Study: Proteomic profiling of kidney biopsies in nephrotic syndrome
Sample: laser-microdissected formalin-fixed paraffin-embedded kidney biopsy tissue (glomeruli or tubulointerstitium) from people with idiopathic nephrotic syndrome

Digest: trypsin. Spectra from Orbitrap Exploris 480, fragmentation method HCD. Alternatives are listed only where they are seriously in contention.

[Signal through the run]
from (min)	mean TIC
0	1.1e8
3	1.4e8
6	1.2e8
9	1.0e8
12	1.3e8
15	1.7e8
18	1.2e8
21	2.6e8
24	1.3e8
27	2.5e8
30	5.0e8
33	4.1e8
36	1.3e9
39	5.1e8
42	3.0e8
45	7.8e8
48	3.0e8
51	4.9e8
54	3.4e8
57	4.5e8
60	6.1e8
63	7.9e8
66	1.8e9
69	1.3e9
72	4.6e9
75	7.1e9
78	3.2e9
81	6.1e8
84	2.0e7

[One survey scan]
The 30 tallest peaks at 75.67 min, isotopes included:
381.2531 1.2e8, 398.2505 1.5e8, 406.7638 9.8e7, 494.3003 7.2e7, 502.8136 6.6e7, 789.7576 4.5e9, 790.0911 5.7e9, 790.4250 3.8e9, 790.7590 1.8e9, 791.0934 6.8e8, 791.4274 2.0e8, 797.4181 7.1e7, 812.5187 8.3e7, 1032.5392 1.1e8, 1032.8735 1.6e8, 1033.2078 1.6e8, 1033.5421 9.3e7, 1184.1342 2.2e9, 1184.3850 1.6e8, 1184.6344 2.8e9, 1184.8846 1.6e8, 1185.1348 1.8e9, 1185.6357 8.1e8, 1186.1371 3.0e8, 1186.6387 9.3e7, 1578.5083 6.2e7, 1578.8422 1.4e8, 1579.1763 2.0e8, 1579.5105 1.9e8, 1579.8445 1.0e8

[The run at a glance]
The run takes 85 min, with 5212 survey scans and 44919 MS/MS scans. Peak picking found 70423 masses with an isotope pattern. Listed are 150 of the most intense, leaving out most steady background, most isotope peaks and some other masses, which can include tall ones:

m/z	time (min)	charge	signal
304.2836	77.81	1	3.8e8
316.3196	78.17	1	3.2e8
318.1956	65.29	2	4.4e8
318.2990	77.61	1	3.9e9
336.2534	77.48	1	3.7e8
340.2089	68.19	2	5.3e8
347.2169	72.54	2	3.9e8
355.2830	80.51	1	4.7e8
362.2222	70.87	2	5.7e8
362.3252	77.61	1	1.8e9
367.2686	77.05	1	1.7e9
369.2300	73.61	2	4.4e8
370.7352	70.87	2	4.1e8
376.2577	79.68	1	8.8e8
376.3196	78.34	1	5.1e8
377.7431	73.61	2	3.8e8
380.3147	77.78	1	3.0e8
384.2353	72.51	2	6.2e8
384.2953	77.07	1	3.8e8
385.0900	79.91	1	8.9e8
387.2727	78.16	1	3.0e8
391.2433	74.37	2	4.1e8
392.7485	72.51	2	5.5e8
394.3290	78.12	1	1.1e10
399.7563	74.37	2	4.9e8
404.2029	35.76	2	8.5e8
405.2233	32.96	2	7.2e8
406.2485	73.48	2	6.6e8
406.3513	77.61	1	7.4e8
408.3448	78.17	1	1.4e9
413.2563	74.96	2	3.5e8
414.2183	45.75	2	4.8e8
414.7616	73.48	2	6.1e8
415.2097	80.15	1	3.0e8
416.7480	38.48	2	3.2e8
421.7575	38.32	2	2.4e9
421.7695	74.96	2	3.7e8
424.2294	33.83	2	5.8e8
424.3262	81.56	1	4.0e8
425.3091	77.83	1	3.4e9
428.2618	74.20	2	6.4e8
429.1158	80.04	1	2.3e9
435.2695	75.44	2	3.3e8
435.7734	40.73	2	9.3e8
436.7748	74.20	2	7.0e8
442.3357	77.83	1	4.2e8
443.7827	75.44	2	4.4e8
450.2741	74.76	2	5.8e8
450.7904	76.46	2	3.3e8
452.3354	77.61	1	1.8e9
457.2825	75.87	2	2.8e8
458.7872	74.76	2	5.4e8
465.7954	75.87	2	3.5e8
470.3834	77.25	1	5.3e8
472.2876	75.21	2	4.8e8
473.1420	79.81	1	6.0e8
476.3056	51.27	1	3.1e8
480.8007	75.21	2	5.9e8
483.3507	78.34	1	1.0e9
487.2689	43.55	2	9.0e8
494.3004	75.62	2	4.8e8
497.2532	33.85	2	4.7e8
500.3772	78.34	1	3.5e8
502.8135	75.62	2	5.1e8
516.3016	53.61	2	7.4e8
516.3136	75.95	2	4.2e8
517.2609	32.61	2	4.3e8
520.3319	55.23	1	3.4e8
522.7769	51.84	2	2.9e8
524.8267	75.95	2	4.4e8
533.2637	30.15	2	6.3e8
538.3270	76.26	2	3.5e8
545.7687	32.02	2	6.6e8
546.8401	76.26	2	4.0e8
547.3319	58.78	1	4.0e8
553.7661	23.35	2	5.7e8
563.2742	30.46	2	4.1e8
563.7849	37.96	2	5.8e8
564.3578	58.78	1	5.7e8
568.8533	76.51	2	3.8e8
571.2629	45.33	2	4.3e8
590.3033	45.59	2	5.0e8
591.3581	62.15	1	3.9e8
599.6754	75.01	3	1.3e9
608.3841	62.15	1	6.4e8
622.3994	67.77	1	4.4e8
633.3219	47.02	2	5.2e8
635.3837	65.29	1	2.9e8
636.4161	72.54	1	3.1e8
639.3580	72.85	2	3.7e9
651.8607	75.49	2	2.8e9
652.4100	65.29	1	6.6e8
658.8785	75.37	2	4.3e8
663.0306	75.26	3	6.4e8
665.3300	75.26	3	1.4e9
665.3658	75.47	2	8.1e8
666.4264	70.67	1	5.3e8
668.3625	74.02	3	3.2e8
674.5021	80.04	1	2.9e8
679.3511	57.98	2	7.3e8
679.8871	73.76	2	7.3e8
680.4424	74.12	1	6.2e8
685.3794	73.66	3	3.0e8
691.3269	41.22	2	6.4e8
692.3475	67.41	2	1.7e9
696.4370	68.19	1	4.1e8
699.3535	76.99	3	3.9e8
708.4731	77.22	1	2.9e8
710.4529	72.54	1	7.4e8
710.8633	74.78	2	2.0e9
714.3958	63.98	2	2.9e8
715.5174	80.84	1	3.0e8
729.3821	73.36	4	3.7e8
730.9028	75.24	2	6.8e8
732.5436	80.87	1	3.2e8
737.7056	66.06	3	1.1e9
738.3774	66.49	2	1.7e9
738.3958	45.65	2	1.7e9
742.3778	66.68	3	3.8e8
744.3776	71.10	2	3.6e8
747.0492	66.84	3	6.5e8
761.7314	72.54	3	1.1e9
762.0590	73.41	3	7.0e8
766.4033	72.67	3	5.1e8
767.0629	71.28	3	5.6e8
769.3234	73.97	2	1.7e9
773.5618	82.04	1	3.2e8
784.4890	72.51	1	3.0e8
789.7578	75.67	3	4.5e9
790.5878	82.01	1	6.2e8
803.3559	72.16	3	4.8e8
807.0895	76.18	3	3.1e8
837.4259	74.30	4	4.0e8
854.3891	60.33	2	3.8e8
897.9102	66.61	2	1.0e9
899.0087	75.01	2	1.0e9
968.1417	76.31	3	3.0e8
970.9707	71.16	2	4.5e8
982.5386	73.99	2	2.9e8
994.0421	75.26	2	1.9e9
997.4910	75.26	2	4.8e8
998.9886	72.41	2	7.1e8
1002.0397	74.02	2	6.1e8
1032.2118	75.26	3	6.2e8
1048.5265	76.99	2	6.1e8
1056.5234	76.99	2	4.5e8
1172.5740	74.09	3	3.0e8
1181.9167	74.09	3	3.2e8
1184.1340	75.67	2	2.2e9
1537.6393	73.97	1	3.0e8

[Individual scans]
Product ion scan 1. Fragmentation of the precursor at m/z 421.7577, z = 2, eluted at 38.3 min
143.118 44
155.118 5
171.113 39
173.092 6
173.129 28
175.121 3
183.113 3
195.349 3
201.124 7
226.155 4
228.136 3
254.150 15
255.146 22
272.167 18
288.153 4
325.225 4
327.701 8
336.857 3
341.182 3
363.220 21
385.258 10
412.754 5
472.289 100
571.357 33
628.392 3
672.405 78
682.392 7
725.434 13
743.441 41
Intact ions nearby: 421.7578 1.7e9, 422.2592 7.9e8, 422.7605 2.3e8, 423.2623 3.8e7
Peaks accounted for:
- 175.121: y1
- 385.258: y3
- 472.289: y4
- 571.357: y5
- 672.405: y6
- 743.441: y7
- 171.113: b2
- 255.146: y2-NH3
- 228.136: y4-NH3²⁺
- 327.701: y6-H2O²⁺
- 725.434: y7-H2O
- 363.220: y7-H2O²⁺
- 254.150: b3-H2O
- 143.118: a2
- 412.754: p-H2O²⁺
- 173.092: internal AT
- 173.129: internal TV-CO
- 183.113: internal TV-H2O
- 201.124: internal TV
Suggested sequence: VATVSLPR
Match confidence: 0.99
Protein: Trypsin (P00761, Sus scrofa), a common contaminant

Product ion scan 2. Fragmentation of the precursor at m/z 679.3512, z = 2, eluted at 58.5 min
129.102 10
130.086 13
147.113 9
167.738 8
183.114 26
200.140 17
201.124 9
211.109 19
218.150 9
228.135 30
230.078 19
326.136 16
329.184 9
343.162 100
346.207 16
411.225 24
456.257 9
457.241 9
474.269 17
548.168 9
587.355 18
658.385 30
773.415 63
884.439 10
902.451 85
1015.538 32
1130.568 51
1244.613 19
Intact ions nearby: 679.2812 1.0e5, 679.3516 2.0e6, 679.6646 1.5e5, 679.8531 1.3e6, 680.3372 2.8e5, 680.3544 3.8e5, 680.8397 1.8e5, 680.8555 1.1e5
Peaks accounted for:
- 147.113: y1
- 218.150: y2
- 346.207: y3
- 474.269: y4
- 587.355: y5
- 658.385: y6
- 773.415: y7
- 902.451: y8
- 1015.538: y9
- 1130.568: y10
- 1244.613: y11
- 228.135: b2
- 343.162: b3
- 884.439: b8
- 129.102: y1-H2O
- 130.086: y1-NH3
- 201.124: y2-NH3
- 329.184: y3-NH3
- 456.257: y4-H2O
- 457.241: y4-NH3
- 211.109: b2-NH3
- 326.136: b3-NH3
- 200.140: a2
- 230.078: internal ND
Suggested sequence: LNDLEDALQQAK
Match confidence: 0.99
Protein: Keratin, type II cytoskeletal 1 (KRT1, P04264) (or a close relative), a common contaminant

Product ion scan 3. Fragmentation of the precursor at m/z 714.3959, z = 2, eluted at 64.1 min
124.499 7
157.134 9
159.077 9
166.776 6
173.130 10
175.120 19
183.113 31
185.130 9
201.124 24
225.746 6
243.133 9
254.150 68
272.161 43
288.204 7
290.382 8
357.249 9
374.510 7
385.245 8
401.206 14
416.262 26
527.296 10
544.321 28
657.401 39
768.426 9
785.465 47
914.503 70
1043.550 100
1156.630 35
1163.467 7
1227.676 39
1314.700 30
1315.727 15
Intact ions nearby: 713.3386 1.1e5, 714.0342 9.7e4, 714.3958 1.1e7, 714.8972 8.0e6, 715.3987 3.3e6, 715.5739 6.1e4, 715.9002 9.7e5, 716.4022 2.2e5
Peaks accounted for:
- 175.120: y1
- 288.204: y2
- 416.262: y3
- 544.321: y4
- 657.401: y5
- 785.465: y6
- 914.503: y7
- 1043.550: y8
- 1156.630: y9
- 1227.676: y10
- 1314.700: y11
- 201.124: b2
- 272.161: b3
- 385.245: b4
- 527.296: y4-NH3
- 183.113: b2-H2O
- 254.150: b3-H2O
- 173.130: a2
- 357.249: a4
- 157.134: internal AL-CO
- 159.077: internal SA
- 185.130: internal AL
- 243.133: internal LE
- 401.206: internal SALE
Suggested sequence: ISALEEQLQQIR
Match confidence: 0.99
Protein: Keratin, type I cytoskeletal 10 (KRT10, P13645) (or a close relative), a common contaminant

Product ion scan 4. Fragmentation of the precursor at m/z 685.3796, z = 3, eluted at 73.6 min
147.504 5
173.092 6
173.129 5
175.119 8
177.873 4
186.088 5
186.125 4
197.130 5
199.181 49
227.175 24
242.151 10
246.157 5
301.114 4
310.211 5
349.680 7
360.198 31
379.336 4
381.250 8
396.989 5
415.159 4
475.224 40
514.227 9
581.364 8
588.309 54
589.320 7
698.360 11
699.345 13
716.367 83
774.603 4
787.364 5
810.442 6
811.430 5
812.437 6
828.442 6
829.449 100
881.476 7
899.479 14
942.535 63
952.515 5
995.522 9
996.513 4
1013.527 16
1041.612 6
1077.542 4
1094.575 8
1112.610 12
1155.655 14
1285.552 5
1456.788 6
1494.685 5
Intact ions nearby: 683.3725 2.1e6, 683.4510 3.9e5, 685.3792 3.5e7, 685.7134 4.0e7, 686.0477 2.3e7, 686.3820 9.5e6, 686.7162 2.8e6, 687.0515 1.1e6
Peaks accounted for:
- 175.119: y1
- 246.157: y2
- 360.198: y3
- 475.224: y4
- 588.309: y5
- 716.367: y6
- 829.449: y7
- 942.535: y8
- 1041.612: y9
- 1155.655: y10
- 227.175: b2
- 828.442: b8
- 899.479: b9
- 1013.527: b10
- 1112.610: b11
- 698.360: y6-H2O
- 699.345: y6-NH3
- 349.680: y6-H2O²⁺
- 812.437: y7-NH3
- 310.211: b3-H2O
- 381.250: b4-H2O
- 581.364: b6-H2O
- 810.442: b8-H2O
- 811.430: b8-NH3
- 881.476: b9-H2O
- 995.522: b10-H2O
- 996.513: b10-NH3
- 1094.575: b11-H2O
- 199.181: a2
- 173.092: internal TA
- 186.088: internal NA
- 242.151: internal LQ
- 301.114: internal DNA
- 415.159: internal DNAN
Suggested sequence: ILTATVDNANVLLQIDNAR
Match confidence: 0.99
Protein: Keratin, type I cytoskeletal 14 (KRT14, P02533) (or a close relative), a common contaminant

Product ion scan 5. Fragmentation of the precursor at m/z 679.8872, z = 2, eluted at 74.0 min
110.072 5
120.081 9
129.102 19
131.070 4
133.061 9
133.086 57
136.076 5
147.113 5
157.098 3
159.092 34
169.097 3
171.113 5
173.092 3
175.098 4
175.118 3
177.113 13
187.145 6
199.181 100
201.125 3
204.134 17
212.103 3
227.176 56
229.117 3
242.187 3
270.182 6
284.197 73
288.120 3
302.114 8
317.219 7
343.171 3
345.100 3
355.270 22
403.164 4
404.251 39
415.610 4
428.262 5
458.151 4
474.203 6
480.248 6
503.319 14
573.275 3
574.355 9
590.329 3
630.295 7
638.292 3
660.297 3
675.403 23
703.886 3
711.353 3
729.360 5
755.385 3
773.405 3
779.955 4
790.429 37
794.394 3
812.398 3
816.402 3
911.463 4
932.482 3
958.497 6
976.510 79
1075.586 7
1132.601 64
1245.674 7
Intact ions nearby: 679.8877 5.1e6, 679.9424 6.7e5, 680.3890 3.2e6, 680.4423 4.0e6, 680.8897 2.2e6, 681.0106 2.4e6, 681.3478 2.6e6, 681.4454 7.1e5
Peaks accounted for:
- 147.113: y1
- 204.134: y2
- 317.219: y3
- 404.251: y4
- 503.319: y5
- 574.355: y6
- 675.403: y7
- 790.429: y8
- 976.510: y9
- 1075.586: y10
- 1132.601: y11
- 1245.674: y12
- 227.176: b2
- 284.197: b3
- 129.102: y1-H2O
- 773.405: y8-NH3
- 958.497: y9-H2O
- 480.248: y9-NH3²⁺
- 199.181: a2
- 157.098: internal GV
- 171.113: internal LG
- 173.092: internal TA
- 201.125: internal SL
- 270.182: internal LGV
- 288.120: internal DTA
- 302.114: internal WD
- 403.164: internal WDT
- 159.092: imm W
Suggested sequence: ILGVWDTAVSLGK
Match confidence: 0.99
Protein: Retroviral-like aspartic protease 1 (ASPRV1, Q53RT3)

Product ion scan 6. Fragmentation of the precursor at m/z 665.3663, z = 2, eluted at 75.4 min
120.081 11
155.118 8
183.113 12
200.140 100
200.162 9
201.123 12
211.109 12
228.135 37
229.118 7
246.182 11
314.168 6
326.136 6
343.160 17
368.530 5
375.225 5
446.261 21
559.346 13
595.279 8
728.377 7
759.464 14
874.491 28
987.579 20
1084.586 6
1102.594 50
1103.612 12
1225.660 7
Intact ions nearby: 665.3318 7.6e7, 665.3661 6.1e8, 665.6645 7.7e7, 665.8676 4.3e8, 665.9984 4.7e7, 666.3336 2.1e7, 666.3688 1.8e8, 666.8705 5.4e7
Peaks accounted for:
- 246.182: y2
- 375.225: y3
- 446.261: y4
- 559.346: y5
- 759.464: y7
- 874.491: y8
- 987.579: y9
- 1102.594: y10
- 228.135: b2
- 343.160: b3
- 1084.586: y10-H2O
- 211.109: b2-NH3
- 326.136: b3-NH3
- 200.140: a2
- 183.113: internal SI-H2O
- 201.123: internal SI
- 229.118: internal LD
Suggested sequence: NLDLDSIIAEVK
Match confidence: 0.99
Protein: Keratin, type II cytoskeletal 2 epidermal (KRT2, P35908) (or a close relative), a common contaminant

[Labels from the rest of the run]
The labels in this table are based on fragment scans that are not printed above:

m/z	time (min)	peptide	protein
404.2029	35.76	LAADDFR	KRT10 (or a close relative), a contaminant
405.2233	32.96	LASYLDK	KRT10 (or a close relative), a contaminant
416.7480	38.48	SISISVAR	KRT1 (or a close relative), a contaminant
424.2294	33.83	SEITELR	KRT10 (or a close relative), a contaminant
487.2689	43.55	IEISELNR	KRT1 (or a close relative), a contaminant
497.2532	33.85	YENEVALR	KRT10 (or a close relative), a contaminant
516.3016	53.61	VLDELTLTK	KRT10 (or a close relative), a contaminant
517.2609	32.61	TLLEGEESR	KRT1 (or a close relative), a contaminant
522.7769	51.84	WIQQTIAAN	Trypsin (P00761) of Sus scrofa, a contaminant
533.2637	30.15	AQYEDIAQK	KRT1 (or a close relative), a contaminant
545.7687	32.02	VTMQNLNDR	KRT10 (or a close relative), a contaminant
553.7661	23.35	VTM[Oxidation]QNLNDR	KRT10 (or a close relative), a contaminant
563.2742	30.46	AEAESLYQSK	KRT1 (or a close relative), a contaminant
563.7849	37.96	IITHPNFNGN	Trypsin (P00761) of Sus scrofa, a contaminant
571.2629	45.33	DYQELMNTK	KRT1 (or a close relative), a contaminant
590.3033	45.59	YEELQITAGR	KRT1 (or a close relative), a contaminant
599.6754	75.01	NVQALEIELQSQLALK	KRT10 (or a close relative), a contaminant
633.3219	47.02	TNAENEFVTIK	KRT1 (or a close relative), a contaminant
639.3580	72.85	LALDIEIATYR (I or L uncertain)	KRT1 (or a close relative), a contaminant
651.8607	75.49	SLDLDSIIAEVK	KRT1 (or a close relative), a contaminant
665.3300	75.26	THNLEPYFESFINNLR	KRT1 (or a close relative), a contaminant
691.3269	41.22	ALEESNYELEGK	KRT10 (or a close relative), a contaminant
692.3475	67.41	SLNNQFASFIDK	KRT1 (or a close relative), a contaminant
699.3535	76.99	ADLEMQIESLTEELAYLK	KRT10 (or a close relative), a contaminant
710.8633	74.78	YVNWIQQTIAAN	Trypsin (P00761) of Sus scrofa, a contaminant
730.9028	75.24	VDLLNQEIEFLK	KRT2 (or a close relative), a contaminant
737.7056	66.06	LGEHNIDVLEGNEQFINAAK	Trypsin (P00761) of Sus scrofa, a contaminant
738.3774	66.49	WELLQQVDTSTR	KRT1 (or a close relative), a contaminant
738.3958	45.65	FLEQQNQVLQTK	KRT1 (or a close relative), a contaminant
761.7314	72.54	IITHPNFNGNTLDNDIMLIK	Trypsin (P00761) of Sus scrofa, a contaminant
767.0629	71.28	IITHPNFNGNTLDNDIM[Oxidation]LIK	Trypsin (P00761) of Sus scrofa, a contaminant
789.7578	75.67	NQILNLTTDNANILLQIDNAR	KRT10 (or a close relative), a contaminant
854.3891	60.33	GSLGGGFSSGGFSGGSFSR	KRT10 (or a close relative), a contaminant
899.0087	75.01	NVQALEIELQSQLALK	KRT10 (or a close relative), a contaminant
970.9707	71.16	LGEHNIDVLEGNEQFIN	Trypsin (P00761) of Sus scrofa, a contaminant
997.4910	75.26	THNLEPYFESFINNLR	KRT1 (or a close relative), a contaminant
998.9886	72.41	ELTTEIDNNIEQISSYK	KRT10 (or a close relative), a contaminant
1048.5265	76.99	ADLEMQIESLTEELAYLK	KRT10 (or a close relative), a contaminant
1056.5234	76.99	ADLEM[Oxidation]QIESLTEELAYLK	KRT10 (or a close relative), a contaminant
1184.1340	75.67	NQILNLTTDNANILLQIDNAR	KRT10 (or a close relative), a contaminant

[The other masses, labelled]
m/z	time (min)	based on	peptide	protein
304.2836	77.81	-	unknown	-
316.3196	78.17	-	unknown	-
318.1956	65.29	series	likely a PEG-type polymer or detergent, in a series 44.026 Da apart in neutral mass	-
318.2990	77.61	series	likely a PEG-type polymer or detergent, in a series 44.026 Da apart in neutral mass	-
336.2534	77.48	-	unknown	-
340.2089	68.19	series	likely a PEG-type polymer or detergent, in a series 44.026 Da apart in neutral mass	-
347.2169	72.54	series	likely a PEG-type polymer or detergent, in a series 44.026 Da apart in neutral mass	-
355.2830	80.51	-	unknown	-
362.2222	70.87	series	likely a PEG-type polymer or detergent, in a series 44.026 Da apart in neutral mass	-
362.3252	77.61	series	likely a PEG-type polymer or detergent, in a series 44.026 Da apart in neutral mass	-
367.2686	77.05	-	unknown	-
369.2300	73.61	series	likely a PEG-type polymer or detergent, in a series 44.026 Da apart in neutral mass	-
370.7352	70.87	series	likely a PEG-type polymer or detergent, in a series 44.026 Da apart in neutral mass	-
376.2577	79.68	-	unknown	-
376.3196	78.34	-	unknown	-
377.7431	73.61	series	likely a PEG-type polymer or detergent, in a series 44.026 Da apart in neutral mass	-
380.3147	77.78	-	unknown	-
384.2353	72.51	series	likely a PEG-type polymer or detergent, in a series 44.026 Da apart in neutral mass	-
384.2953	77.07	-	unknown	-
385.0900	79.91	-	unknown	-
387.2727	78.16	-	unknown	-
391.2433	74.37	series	likely a PEG-type polymer or detergent, in a series 44.026 Da apart in neutral mass	-
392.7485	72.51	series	likely a PEG-type polymer or detergent, in a series 44.026 Da apart in neutral mass	-
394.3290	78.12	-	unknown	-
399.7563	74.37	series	likely a PEG-type polymer or detergent, in a series 44.026 Da apart in neutral mass	-
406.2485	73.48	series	likely a PEG-type polymer or detergent, in a series 44.026 Da apart in neutral mass	-
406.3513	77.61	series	likely a PEG-type polymer or detergent, in a series 44.026 Da apart in neutral mass	-
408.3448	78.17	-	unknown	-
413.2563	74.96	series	likely a PEG-type polymer or detergent, in a series 44.026 Da apart in neutral mass	-
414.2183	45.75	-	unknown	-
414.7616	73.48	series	likely a PEG-type polymer or detergent, in a series 44.026 Da apart in neutral mass	-
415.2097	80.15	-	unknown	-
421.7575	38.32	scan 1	VATVSLPR	Trypsin (P00761) of Sus scrofa, a contaminant
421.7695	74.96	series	likely a PEG-type polymer or detergent, in a series 44.026 Da apart in neutral mass	-
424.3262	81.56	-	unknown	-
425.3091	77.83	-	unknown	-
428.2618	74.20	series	likely a PEG-type polymer or detergent, in a series 44.026 Da apart in neutral mass	-
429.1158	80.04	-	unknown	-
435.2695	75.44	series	likely a PEG-type polymer or detergent, in a series 44.026 Da apart in neutral mass	-
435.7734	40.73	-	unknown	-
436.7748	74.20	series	likely a PEG-type polymer or detergent, in a series 44.026 Da apart in neutral mass	-
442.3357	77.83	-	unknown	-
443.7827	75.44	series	likely a PEG-type polymer or detergent, in a series 44.026 Da apart in neutral mass	-
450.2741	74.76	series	likely a PEG-type polymer or detergent, in a series 44.026 Da apart in neutral mass	-
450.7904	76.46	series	likely a PEG-type polymer or detergent, in a series 44.026 Da apart in neutral mass	-
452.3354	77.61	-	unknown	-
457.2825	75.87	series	likely a PEG-type polymer or detergent, in a series 44.026 Da apart in neutral mass	-
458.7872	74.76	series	likely a PEG-type polymer or detergent, in a series 44.026 Da apart in neutral mass	-
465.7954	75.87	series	likely a PEG-type polymer or detergent, in a series 44.026 Da apart in neutral mass	-
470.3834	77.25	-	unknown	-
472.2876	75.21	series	likely a PEG-type polymer or detergent, in a series 44.026 Da apart in neutral mass	-
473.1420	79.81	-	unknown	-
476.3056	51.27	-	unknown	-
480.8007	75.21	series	likely a PEG-type polymer or detergent, in a series 44.026 Da apart in neutral mass	-
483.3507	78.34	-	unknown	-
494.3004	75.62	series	likely a PEG-type polymer or detergent, in a series 44.026 Da apart in neutral mass	-
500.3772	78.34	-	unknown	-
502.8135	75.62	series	likely a PEG-type polymer or detergent, in a series 44.026 Da apart in neutral mass	-
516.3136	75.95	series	likely a PEG-type polymer or detergent, in a series 44.026 Da apart in neutral mass	-
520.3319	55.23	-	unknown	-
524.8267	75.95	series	likely a PEG-type polymer or detergent, in a series 44.026 Da apart in neutral mass	-
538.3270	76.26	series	likely a PEG-type polymer or detergent, in a series 44.026 Da apart in neutral mass	-
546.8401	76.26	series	likely a PEG-type polymer or detergent, in a series 44.026 Da apart in neutral mass	-
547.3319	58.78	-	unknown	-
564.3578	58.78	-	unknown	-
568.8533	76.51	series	likely a PEG-type polymer or detergent, in a series 44.026 Da apart in neutral mass	-
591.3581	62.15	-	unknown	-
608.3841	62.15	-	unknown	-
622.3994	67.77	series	likely a PEG-type polymer or detergent, in a series 44.026 Da apart in neutral mass	-
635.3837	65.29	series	likely a PEG-type polymer or detergent, in a series 44.026 Da apart in neutral mass	-
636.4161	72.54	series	likely a PEG-type polymer or detergent, in a series 44.026 Da apart in neutral mass	-
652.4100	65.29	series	likely a PEG-type polymer or detergent, in a series 44.026 Da apart in neutral mass	-
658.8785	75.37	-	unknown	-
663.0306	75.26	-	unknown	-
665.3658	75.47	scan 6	NLDLDSIIAEVK	KRT2 (or a close relative), a contaminant
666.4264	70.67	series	likely a PEG-type polymer or detergent, in a series 44.026 Da apart in neutral mass	-
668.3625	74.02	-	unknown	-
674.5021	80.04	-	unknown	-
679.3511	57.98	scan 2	LNDLEDALQQAK	KRT1 (or a close relative), a contaminant
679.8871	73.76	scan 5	ILGVWDTAVSLGK	ASPRV1
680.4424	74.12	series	likely a PEG-type polymer or detergent, in a series 44.026 Da apart in neutral mass	-
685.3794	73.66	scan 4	ILTATVDNANVLLQIDNAR	KRT14 (or a close relative), a contaminant
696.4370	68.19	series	likely a PEG-type polymer or detergent, in a series 44.026 Da apart in neutral mass	-
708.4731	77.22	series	likely a PEG-type polymer or detergent, in a series 44.026 Da apart in neutral mass	-
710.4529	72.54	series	likely a PEG-type polymer or detergent, in a series 44.026 Da apart in neutral mass	-
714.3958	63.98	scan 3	ISALEEQLQQIR	KRT10 (or a close relative), a contaminant
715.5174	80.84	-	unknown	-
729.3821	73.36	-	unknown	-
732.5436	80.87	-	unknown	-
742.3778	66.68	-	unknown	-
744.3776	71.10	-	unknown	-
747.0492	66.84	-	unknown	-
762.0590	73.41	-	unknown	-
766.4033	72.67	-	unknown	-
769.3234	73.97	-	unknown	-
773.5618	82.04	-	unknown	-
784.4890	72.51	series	likely a PEG-type polymer or detergent, in a series 44.026 Da apart in neutral mass	-
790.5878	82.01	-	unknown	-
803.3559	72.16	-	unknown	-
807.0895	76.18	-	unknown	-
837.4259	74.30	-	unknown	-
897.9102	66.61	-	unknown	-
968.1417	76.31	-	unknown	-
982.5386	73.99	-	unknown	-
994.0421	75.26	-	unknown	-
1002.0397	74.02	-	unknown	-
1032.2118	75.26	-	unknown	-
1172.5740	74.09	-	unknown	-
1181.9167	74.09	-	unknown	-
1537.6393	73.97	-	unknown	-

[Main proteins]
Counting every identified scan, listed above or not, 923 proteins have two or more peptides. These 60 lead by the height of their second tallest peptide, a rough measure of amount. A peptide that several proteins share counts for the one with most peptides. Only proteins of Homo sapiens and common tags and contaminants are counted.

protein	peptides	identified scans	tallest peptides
Keratin, type II cytoskeletal 1 (KRT1, P04264), a common contaminant	150	822	3.7e9 2.8e9 1.7e9
Trypsin (P00761, Sus scrofa), a common contaminant	44	266	2.4e9 2.0e9 1.1e9
Keratin, type I cytoskeletal 10 (KRT10, P13645), a common contaminant	143	589	4.5e9 1.3e9 8.5e8
Keratin, type II cytoskeletal 2 epidermal (KRT2, P35908), a common contaminant	92	297	8.1e8 6.8e8 2.2e8
Caspase-14 (CASP14, P31944), a common contaminant	46	81	2.7e8 2.4e8 8.8e7
Keratin, type II cytoskeletal 5 (KRT5, P13647), a common contaminant	53	150	2.0e8 1.9e8 1.6e8
Keratin, type I cytoskeletal 9 (KRT9, P35527), a common contaminant	73	232	4.4e8 1.7e8 1.3e8
Keratin, type I cytoskeletal 14 (KRT14, P02533), a common contaminant	52	147	3.0e8 1.7e8 1.2e8
Protein S100-A7 (S100A7, P31151)	17	60	2.5e8 1.7e8 2.9e7
Protein S100-A9 (S100A9, P06702)	18	45	1.1e8 1.1e8 5.8e7
Filaggrin (FLG, P20930), a common contaminant	128	242	1.0e8 8.8e7 3.8e7
Cathepsin D (CTSD, P07339)	24	51	8.3e7 8.3e7 7.8e7
Glyceraldehyde-3-phosphate dehydrogenase (GAPDH, P04406)	25	59	8.7e7 6.6e7 3.7e7
Protein-glutamine gamma-glutamyltransferase K (TGM1, P22735)	33	56	6.8e7 6.3e7 4.2e7
Fatty acid-binding protein 5 (FABP5, Q01469)	10	20	9.0e7 6.0e7 3.2e7
Ubiquitin-ribosomal protein eS31 fusion protein (RPS27A, P62979) (or a close relative)	12	53	6.7e7 5.6e7 4.6e7
Elongation factor 1-alpha 1 (EEF1A1, P68104) (or a close relative)	30	51	8.2e7 5.3e7 1.5e7
Annexin A2 (ANXA2, P07355)	27	43	6.7e7 5.3e7 2.1e7
Protein S100-A8 (S100A8, P05109)	11	29	8.0e7 5.3e7 1.5e7
Cystatin-A (CSTA, P01040)	13	42	5.6e7 4.9e7 4.4e7
Serpin B3 (SERPINB3, P29508)	56	111	1.0e8 4.7e7 4.1e7
Hemoglobin subunit beta (HBB, P68871)	16	34	1.5e8 4.6e7 3.9e7
Calmodulin-like protein 5 (CALML5, Q9NZT1), a common contaminant	14	24	9.1e7 4.5e7 3.5e7
Actin, cytoplasmic 2 (ACTG1, P63261) (or a close relative)	43	101	5.2e7 4.3e7 4.3e7
Retroviral-like aspartic protease 1 (ASPRV1, Q53RT3)	17	31	7.3e8 4.2e7 2.5e7
Heat shock protein beta-1 (HSPB1, P04792)	28	72	1.5e8 4.0e7 3.6e7
Alpha-actinin-4 (ACTN4, O43707)	54	80	6.0e7 3.9e7 6.4e6
Keratin, type II cytoskeletal 4 (KRT4, P19013), a common contaminant	34	56	5.4e7 3.9e7 3.7e7
Histone H4 (H4C1, P62805)	9	21	4.8e7 3.8e7 2.6e7
Filaggrin-2 (FLG2, Q5D862), a common contaminant	41	60	1.8e8 3.3e7 2.4e7
Tubulin alpha-1B chain (TUBA1B, P68363) (or a close relative)	31	58	3.3e7 3.2e7 2.9e7
Thioredoxin (TXN, P10599)	7	13	3.7e7 3.2e7 8.1e6
Hemoglobin subunit alpha (HBA1, P69905)	18	33	3.9e7 2.6e7 1.0e7
Aldo-keto reductase family 1 member B10 (AKR1B10, O60218)	19	27	4.0e7 2.6e7 1.5e7
Aldo-keto reductase family 1 member C2 (AKR1C2, P52895)	33	57	4.5e7 2.5e7 2.4e7
Junction plakoglobin (JUP, P14923)	30	56	2.6e7 2.5e7 1.4e7
Keratin, type II cytoskeletal 6A (KRT6A, P02538), a common contaminant	29	49	9.5e7 2.4e7 1.9e7
Zinc-alpha-2-glycoprotein (AZGP1, P25311)	17	36	2.7e7 2.4e7 7.6e6
Desmoplakin (DSP, P15924)	130	204	3.6e7 2.3e7 2.1e7
Glutathione S-transferase P (GSTP1, P09211)	21	37	2.6e7 2.2e7 1.4e7
Keratin, type I cytoskeletal 16 (KRT16, P08779), a common contaminant	28	49	1.3e8 2.0e7 8.2e6
Galectin-7 (LGALS7, P47929)	17	36	1.2e8 2.0e7 1.9e7
Keratin, type I cytoskeletal 17 (KRT17, Q04695), a common contaminant	17	26	2.7e7 2.0e7 4.5e6
Carboxypeptidase A4 (CPA4, Q9UI42)	13	21	2.7e7 1.9e7 1.1e7
14-3-3 protein epsilon (YWHAE, P62258)	8	13	3.0e7 1.9e7 1.8e6
Histone H2A type 1-D (H2AC7, P20671) (or a close relative)	6	13	4.0e7 1.9e7 1.8e7
Tubulin beta-4B chain (TUBB4B, P68371)	31	52	3.6e7 1.8e7 1.5e7
Bleomycin hydrolase (BLMH, Q13867)	31	47	7.7e7 1.7e7 1.3e7
Histone H2B type 1-D (H2BC5, P58876) (or a close relative)	7	13	3.7e7 1.7e7 7.3e6
Cathepsin B (CTSB, P07858)	13	19	5.4e7 1.6e7 8.4e6
Ganglioside GM2 activator (GM2A, P17900)	7	10	4.2e7 1.6e7 1.3e7
Dermcidin (DCD, P81605), a common contaminant	7	9	2.2e7 1.6e7 3.7e6
Protein S100-A11 (S100A11, P31949)	5	9	1.7e7 1.6e7 6.0e6
Keratin, type II cytoskeletal 80 (KRT80, Q6KB66), a common contaminant	24	31	2.0e7 1.5e7 1.3e7
Non-selective voltage-gated ion channel VDAC1 (VDAC1, P21796)	16	27	2.6e7 1.5e7 7.7e6
Peroxiredoxin-1 (PRDX1, Q06830)	14	26	2.2e7 1.5e7 1.1e7
Histone H3.3 (H3-3A, P84243) (or a close relative)	7	12	1.6e7 1.5e7 6.2e6
Keratin, type I cytoskeletal 15 (KRT15, P19012), a common contaminant	26	43	3.9e7 1.4e7 1.2e7
Peroxiredoxin-6 (PRDX6, P30041)	13	19	1.7e7 1.4e7 9.5e6
Alpha-2-macroglobulin-like protein 1 (A2ML1, A8K2U0)	53	71	2.6e7 1.3e7 1.1e7